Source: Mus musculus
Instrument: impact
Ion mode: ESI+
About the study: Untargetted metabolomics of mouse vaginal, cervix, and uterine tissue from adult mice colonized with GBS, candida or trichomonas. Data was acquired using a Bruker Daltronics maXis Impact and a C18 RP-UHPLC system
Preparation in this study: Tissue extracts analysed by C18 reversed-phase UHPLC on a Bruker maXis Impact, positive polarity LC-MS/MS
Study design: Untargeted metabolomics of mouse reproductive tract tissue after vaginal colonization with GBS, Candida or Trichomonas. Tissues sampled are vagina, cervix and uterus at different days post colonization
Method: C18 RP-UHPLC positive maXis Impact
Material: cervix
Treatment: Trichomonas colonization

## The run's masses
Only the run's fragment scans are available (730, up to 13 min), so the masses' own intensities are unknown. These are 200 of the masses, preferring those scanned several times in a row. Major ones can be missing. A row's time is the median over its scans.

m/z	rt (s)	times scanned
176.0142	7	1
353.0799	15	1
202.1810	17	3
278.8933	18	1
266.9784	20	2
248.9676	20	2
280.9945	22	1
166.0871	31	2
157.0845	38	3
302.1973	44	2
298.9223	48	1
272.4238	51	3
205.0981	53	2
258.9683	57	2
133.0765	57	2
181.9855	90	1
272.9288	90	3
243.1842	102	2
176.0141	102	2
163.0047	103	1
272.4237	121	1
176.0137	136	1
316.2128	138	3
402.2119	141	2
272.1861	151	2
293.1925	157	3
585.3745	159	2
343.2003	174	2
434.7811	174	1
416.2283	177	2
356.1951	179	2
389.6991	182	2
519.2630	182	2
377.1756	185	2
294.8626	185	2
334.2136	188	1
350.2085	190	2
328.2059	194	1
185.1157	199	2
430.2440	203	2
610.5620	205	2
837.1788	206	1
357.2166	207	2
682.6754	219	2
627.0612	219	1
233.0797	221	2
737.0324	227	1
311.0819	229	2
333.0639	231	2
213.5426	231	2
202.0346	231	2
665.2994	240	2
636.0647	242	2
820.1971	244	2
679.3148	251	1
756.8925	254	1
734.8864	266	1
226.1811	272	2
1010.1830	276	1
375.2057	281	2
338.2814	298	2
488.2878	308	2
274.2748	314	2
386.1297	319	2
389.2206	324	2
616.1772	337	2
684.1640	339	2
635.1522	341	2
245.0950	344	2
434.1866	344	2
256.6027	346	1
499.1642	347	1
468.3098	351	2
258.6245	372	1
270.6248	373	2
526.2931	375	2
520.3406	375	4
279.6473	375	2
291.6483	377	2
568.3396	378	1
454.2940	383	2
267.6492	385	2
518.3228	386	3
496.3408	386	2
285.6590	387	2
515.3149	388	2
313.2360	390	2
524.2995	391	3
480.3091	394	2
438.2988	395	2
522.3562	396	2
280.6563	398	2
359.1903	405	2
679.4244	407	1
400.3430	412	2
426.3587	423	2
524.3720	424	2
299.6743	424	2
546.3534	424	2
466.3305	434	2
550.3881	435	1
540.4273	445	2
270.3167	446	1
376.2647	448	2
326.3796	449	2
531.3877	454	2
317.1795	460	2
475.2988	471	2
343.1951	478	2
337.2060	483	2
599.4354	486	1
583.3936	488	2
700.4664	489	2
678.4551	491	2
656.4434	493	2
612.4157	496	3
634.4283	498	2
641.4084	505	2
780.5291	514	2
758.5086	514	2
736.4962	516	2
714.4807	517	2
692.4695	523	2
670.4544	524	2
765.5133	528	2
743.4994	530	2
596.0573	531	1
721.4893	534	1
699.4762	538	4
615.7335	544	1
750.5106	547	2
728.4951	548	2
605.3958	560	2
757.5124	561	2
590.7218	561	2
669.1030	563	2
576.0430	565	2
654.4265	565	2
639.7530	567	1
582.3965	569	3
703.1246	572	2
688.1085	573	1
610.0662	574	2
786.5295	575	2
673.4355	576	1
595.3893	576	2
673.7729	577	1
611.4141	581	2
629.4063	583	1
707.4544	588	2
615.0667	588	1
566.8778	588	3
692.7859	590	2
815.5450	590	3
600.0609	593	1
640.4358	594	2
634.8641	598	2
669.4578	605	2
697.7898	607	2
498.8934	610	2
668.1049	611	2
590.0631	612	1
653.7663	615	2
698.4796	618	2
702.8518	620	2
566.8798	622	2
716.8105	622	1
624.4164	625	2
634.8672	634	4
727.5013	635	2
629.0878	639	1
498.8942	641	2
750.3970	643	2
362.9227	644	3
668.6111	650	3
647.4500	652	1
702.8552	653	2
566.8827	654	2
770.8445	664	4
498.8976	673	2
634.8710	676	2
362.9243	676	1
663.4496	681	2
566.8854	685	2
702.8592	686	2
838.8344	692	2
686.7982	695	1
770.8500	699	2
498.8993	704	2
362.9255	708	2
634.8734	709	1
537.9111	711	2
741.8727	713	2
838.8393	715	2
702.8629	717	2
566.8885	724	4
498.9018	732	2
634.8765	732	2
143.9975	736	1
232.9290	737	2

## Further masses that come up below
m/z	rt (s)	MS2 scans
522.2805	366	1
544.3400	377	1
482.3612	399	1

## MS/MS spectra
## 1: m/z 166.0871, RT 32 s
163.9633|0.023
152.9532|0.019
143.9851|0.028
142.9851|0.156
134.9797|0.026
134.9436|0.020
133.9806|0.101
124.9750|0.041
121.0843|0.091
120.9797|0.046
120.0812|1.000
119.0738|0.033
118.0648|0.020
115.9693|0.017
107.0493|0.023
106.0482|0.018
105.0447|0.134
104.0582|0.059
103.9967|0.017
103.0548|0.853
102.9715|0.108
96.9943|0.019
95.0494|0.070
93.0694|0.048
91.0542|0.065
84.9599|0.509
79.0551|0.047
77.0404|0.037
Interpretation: C9H11NO2, seen as [M+H]+; assigned to Phenylalanine, NC(Cc1ccccc1)C(=O)O. Estimated probability 0.91.
Structure candidates for C9H11NO2 [M+H]+, most likely first: Phenylalanine, NC(Cc1ccccc1)C(=O)O, p=0.91 | something else, p=0.09

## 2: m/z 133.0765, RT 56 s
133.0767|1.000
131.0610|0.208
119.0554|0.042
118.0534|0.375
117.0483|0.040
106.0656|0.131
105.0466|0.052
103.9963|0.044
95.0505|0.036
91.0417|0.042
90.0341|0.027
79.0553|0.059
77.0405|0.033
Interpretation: Precursor loses HCN to 106.0656, C2H4 to 105.0466. [M+H]+ of C8H8N2, probably 5-Methylbenzimidazole, Cc1ccc2nc[nH]c2c1. Estimated probability 0.71.
Structure candidates for C8H8N2 [M+H]+, most likely first: 5-Methylbenzimidazole, Cc1ccc2nc[nH]c2c1, p=0.71 | 4-methyl-1H-benzimidazole, Cc1cccc2[nH]cnc12, p=0.08 | something else, p=0.21

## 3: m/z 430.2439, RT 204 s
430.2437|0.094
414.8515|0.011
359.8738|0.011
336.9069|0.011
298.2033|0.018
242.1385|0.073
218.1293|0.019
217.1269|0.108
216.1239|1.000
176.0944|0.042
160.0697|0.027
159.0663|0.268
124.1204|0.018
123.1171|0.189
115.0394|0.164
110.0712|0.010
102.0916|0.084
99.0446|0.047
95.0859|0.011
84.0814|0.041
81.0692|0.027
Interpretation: [M+H]+ of C21H35NO8, probably COC(=O)CCC(=O)OCCN1C(C)(C)CC(OC(=O)CCC(=O)OC)CC1(C)C. Estimated probability 0.78.
Structure candidates for C21H35NO8 [M+H]+, most likely first: COC(=O)CCC(=O)OCCN1C(C)(C)CC(OC(=O)CCC(=O)OC)CC1(C)C, p=0.78 | something else, p=0.22

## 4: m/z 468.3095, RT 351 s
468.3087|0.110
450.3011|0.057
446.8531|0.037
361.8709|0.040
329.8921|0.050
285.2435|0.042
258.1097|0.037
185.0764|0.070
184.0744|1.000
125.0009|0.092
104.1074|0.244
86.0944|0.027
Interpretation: Lipid: LPC 14:0 (C22H46NO7P, [M+H]+).

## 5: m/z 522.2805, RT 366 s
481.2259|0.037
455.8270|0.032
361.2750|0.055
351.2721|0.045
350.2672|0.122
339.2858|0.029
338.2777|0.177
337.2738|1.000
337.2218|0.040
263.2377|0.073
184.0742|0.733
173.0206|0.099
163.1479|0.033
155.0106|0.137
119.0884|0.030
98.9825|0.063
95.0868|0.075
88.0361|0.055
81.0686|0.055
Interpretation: Tentatively the lipid LPS 18:2 (C24H44NO9P, [M+H]+). Estimated probability 0.65.

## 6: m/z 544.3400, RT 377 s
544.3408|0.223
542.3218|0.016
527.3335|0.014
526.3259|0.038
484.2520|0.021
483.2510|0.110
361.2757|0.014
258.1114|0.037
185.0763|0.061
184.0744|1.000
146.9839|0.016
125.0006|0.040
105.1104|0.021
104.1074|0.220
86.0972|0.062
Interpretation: LPC 20:4, C28H50NO7P, [M+H]+; lysophosphatidylcholine by its class-specific fragments.

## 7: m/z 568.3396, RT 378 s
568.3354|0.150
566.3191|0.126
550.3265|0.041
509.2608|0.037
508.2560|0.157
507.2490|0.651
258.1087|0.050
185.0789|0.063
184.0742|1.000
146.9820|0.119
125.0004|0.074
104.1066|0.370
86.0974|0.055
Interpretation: Likely the lipid LPC 22:6 (C30H50NO7P, [M+H]+). This scan alone may not settle the call. Estimated probability 0.78.

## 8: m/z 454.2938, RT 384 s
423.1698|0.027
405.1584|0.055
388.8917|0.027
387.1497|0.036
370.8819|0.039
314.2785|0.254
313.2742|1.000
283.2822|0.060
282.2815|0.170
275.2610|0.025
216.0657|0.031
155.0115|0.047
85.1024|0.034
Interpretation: Assigned ions: 313.2742 C19H37O3+, 282.2815 C18H36NO+, 155.0115 C3H8O5P+. Fragments are those of a lysophosphatidylethanolamine. Mass fits LPE 16:0, C21H44NO7P, as [M+H]+.

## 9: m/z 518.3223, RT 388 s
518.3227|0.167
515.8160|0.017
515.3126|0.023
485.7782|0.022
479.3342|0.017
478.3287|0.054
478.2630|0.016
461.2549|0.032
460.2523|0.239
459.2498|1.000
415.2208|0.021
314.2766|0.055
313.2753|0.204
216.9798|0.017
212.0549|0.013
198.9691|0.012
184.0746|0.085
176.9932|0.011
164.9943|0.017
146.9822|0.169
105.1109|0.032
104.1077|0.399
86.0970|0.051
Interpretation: C24H50NO7P, [M+Na]+: LPC 16:0 or an isomer (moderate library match).

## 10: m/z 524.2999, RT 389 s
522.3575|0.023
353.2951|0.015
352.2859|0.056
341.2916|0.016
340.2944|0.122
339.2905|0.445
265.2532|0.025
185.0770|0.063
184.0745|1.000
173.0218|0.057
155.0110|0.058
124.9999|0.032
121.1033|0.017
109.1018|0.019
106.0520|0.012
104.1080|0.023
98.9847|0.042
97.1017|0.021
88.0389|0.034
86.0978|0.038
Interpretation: [M+H]+ of LPS 18:1, C24H46NO9P. Estimated probability 0.99.

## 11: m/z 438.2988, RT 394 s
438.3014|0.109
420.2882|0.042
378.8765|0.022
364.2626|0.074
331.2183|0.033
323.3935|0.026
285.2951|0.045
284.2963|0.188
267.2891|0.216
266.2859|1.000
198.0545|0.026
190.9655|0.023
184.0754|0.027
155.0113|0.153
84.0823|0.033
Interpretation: Level 3: C21H44NO6P | [M+H]+ | LPE O-16:1 or isomer.

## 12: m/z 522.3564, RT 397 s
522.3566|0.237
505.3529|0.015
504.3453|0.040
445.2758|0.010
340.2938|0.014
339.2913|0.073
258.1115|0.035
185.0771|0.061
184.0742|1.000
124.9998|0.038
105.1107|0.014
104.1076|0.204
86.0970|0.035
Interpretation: LPC 18:1, C26H52NO7P, [M+H]+; lysophosphatidylcholine by its class-specific fragments.

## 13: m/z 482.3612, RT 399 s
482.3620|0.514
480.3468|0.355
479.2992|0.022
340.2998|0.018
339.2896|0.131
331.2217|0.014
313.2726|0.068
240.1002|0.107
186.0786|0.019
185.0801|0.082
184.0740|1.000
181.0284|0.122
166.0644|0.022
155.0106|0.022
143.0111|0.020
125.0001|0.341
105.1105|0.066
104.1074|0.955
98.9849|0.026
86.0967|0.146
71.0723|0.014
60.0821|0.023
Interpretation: Tentative: LPC O-16:0 (C24H52NO6P, [M+H]+). The spectrum gives chain length, not branching or attachment site.

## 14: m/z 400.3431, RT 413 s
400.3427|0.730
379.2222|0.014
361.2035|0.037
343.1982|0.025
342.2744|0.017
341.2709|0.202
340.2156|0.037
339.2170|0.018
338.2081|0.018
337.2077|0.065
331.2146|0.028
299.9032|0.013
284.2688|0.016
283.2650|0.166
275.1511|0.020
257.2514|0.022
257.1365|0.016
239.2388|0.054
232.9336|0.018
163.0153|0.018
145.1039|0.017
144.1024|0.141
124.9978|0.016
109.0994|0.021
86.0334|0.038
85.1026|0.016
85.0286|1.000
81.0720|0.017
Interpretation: Fragments are those of a acylcarnitine. Mass fits CAR 16:0, C23H45NO4, as [M+H]+. Branching and the place of the chain on the backbone are not determined.

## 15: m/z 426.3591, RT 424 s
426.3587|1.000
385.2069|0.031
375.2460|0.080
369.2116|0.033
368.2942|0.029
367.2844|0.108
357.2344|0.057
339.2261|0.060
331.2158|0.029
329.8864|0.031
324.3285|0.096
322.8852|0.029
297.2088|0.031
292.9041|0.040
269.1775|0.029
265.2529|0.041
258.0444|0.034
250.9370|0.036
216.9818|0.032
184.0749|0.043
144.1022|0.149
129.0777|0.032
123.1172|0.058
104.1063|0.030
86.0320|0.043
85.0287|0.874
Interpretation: Fragments are those of a acylcarnitine. Mass fits CAR 18:1, C25H47NO4, as [M+H]+. Double-bond position and branching are not determined.

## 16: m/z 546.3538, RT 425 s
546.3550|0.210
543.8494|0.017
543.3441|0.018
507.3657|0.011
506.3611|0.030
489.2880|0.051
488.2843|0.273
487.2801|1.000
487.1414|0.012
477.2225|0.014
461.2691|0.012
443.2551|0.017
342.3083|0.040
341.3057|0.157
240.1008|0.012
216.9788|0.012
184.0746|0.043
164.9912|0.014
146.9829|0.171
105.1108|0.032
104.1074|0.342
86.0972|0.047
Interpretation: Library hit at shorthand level: LPC 18:0 | C26H54NO7P | [M+Na]+. The spectrum gives chain length, not branching or attachment site.

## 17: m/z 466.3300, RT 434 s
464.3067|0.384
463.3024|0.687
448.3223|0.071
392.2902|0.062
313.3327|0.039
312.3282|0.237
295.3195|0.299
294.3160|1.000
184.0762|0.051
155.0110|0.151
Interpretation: [M+H]+ of LPE O-18:1, C23H48NO6P. Estimated probability 0.91.

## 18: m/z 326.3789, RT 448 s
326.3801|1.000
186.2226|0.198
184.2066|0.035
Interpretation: Likely Didecyl-dimethylammonium, CCCCCCCCCC[N+](C)(C)CCCCCCCCCC or a close isomer (C22H48N, [M]+). This scan alone may not settle the call. Estimated probability 0.76.
Structure candidates for C22H48N [M]+, most likely first: Didecyl-dimethylammonium, CCCCCCCCCC[N+](C)(C)CCCCCCCCCC, p=0.44 | something else, p=0.56

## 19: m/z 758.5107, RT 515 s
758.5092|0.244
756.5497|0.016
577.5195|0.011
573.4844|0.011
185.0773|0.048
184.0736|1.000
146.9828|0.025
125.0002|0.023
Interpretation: Tentatively the lipid PC 36:7 (C44H74NO8P, [M+H-H2O]+). This scan alone may not settle the call. Estimated probability 0.60.

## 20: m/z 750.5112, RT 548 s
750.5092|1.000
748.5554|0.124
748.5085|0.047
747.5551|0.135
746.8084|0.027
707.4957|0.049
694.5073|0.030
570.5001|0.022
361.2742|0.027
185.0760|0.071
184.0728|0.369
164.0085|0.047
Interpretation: Fragments are those of a phosphatidylcholine. Mass fits PC 34:6, C42H72NO8P, as [M+H]+.

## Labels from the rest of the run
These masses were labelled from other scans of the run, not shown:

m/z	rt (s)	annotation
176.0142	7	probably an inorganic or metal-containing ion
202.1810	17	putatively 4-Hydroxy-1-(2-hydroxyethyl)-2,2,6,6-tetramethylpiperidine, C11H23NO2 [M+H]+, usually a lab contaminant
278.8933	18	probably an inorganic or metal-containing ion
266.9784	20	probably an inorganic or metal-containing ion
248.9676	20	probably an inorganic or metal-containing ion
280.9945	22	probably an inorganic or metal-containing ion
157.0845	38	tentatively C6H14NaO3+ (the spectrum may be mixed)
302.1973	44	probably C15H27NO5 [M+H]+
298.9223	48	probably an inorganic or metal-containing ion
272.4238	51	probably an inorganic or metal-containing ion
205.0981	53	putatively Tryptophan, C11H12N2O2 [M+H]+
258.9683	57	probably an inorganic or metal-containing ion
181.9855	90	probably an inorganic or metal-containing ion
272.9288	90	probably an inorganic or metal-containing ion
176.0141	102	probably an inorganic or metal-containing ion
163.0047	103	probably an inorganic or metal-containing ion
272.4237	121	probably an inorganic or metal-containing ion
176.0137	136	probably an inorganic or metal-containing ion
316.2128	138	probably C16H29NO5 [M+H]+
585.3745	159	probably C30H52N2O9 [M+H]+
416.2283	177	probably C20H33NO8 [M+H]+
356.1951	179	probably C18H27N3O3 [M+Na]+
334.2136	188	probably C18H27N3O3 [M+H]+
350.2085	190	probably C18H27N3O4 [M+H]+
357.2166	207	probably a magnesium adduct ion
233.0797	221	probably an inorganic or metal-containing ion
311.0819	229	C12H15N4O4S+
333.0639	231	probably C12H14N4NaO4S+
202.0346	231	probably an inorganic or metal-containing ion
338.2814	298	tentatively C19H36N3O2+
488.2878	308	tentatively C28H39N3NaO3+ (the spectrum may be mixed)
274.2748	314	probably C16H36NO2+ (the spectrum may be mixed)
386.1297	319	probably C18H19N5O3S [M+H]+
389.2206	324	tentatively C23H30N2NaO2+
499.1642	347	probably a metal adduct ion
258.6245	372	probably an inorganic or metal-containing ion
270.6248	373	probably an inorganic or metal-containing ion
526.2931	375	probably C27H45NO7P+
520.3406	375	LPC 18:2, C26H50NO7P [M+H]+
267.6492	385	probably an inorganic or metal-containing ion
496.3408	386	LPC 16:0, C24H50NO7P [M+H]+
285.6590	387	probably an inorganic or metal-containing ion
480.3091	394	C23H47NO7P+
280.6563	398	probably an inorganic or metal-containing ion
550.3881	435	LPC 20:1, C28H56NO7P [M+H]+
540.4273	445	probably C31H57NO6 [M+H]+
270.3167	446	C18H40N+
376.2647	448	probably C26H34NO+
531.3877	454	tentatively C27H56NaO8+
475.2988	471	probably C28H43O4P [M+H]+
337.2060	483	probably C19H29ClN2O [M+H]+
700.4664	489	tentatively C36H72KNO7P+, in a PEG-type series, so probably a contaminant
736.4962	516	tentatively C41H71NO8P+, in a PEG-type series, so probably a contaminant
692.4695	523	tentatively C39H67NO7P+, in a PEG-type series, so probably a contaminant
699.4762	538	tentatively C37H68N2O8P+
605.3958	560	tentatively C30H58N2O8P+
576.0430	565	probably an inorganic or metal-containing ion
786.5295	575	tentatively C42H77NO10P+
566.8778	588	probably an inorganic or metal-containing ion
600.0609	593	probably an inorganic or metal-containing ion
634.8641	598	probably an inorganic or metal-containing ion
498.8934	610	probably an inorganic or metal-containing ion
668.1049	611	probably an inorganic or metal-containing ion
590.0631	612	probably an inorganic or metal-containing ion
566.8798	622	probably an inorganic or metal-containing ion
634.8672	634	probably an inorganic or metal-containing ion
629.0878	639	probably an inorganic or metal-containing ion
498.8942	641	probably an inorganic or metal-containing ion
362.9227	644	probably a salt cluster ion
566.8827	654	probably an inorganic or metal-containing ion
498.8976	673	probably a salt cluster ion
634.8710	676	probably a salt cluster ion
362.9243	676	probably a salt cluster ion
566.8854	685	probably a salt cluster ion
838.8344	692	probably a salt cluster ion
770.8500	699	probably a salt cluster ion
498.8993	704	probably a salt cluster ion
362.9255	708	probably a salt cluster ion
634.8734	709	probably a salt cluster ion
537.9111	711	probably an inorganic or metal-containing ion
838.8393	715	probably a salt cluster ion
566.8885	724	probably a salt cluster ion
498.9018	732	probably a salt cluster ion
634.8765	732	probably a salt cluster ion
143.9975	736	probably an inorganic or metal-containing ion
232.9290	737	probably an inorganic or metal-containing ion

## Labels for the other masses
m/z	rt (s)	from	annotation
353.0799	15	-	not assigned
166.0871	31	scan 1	Phenylalanine, C9H11NO2 [M+H]+
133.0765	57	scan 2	likely 5-Methylbenzimidazole, C8H8N2 [M+H]+
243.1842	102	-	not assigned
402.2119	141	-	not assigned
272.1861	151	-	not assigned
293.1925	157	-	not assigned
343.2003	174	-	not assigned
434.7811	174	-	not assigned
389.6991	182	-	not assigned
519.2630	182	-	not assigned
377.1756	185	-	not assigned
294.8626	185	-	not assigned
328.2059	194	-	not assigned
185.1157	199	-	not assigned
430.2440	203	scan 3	likely COC(=O)CCC(=O)OCCN1C(C)(C)CC(OC(=O)CCC(=O)OC)CC1(C)C, C21H35NO8 [M+H]+, usually a lab contaminant
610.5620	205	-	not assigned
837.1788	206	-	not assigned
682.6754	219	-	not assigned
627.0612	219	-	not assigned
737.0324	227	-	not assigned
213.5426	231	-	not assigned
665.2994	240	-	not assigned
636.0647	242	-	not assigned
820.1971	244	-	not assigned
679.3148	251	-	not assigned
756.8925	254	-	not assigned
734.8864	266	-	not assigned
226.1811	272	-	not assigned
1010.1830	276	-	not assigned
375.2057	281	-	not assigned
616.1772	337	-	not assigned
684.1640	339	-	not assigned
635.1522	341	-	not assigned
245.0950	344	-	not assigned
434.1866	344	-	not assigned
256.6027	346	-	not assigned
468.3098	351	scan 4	LPC 14:0, C22H46NO7P [M+H]+
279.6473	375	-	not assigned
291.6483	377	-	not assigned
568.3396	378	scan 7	likely LPC 22:6, C30H50NO7P [M+H]+
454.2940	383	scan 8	LPE 16:0, C21H44NO7P [M+H]+
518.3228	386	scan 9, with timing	probably [M+Na]+ of the molecule that gives 496.3408 (LPC 16:0)
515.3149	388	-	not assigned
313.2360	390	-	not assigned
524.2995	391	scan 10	LPS 18:1, C24H46NO9P [M+H]+
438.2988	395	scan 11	tentatively LPE O-16:1 or an isomer, C21H44NO6P [M+H]+
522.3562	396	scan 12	LPC 18:1, C26H52NO7P [M+H]+
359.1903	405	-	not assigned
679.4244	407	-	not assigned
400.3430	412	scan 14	CAR 16:0, C23H45NO4 [M+H]+
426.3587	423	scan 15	CAR 18:1, C25H47NO4 [M+H]+
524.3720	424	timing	probably [M+H]+ of the molecule that gives 546.3534 (putatively LPC 18:0)
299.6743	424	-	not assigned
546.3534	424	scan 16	putatively LPC 18:0, C26H54NO7P [M+Na]+
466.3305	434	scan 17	LPE O-18:1, C23H48NO6P [M+H]+
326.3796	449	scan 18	likely Didecyl-dimethylammonium or an isomer, C22H48N [M]+, usually a lab contaminant
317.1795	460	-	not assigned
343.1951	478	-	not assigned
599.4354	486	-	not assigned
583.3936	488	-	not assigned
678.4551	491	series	likely a PEG-type polymer or detergent, in a series with steps of C2H4O
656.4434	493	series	likely a PEG-type polymer or detergent, in a series with steps of C2H4O
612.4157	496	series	likely a PEG-type polymer or detergent, in a series with steps of C2H4O
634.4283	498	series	likely a PEG-type polymer or detergent, in a series with steps of C2H4O
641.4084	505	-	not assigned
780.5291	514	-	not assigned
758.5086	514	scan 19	tentatively PC 36:7, C44H74NO8P [M+H-H2O]+, though it lies in a PEG-type series
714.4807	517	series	likely a PEG-type polymer or detergent, in a series with steps of C2H4O
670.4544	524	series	likely a PEG-type polymer or detergent, in a series with steps of C2H4O
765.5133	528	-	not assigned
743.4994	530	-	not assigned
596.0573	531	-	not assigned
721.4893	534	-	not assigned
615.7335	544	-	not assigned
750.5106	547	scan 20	PC 34:6, C42H72NO8P [M+H]+
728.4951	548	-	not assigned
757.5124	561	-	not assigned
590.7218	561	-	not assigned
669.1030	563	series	likely a PEG-type polymer or detergent, in a series with steps of C2H4O
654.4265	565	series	likely a PEG-type polymer or detergent, in a series with steps of C2H4O
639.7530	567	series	likely a PEG-type polymer or detergent, in a series with steps of C2H4O
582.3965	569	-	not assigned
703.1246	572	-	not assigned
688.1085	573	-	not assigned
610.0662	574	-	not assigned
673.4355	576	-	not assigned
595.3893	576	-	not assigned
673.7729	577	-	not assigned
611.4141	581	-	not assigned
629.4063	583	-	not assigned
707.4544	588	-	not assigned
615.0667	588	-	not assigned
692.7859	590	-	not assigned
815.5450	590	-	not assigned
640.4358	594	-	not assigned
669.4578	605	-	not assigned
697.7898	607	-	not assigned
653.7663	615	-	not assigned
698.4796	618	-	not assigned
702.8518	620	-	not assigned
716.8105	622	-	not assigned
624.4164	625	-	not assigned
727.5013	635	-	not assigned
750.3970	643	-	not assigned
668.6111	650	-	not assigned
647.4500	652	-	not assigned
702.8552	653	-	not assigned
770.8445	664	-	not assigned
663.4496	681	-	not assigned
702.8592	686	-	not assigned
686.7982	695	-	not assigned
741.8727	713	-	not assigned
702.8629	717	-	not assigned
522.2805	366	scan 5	tentatively LPS 18:2, C24H44NO9P [M+H]+
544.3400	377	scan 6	LPC 20:4, C28H50NO7P [M+H]+
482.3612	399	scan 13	tentatively LPC O-16:0 or an isomer, C24H52NO6P [M+H]+

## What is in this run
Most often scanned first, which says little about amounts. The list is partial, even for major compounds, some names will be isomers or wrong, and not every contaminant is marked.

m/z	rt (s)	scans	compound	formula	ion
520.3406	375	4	LPC 18:2	C26H50NO7P	[M+H]+
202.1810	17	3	putatively 4-Hydroxy-1-(2-hydroxyethyl)-2,2,6,6-tetramethylpiperidine, usually a lab contaminant	C11H23NO2	[M+H]+
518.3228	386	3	LPC 16:0	C24H50NO7P	probably [M+Na]+
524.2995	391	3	LPS 18:1	C24H46NO9P	[M+H]+
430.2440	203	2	likely COC(=O)CCC(=O)OCCN1C(C)(C)CC(OC(=O)CCC(=O)OC)CC1(C)C, usually a lab contaminant	C21H35NO8	[M+H]+
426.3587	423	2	CAR 18:1	C25H47NO4	[M+H]+
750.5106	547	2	PC 34:6	C42H72NO8P	[M+H]+
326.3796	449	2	likely Didecyl-dimethylammonium or an isomer, usually a lab contaminant	C22H48N	[M]+
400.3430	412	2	CAR 16:0	C23H45NO4	[M+H]+
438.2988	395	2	tentatively LPE O-16:1 or an isomer	C21H44NO6P	[M+H]+
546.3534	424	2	putatively LPC 18:0	C26H54NO7P	[M+Na]+
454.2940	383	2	LPE 16:0	C21H44NO7P	[M+H]+
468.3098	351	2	LPC 14:0	C22H46NO7P	[M+H]+
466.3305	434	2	LPE O-18:1	C23H48NO6P	[M+H]+
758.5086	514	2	tentatively PC 36:7	C44H74NO8P	[M+H-H2O]+
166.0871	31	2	Phenylalanine	C9H11NO2	[M+H]+
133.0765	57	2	likely 5-Methylbenzimidazole	C8H8N2	[M+H]+
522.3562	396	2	LPC 18:1	C26H52NO7P	[M+H]+
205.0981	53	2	putatively Tryptophan	C11H12N2O2	[M+H]+
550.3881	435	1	LPC 20:1	C28H56NO7P	[M+H]+
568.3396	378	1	likely LPC 22:6	C30H50NO7P	[M+H]+
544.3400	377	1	LPC 20:4	C28H50NO7P	[M+H]+
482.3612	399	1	tentatively LPC O-16:0 or an isomer	C24H52NO6P	[M+H]+
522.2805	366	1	tentatively LPS 18:2	C24H44NO9P	[M+H]+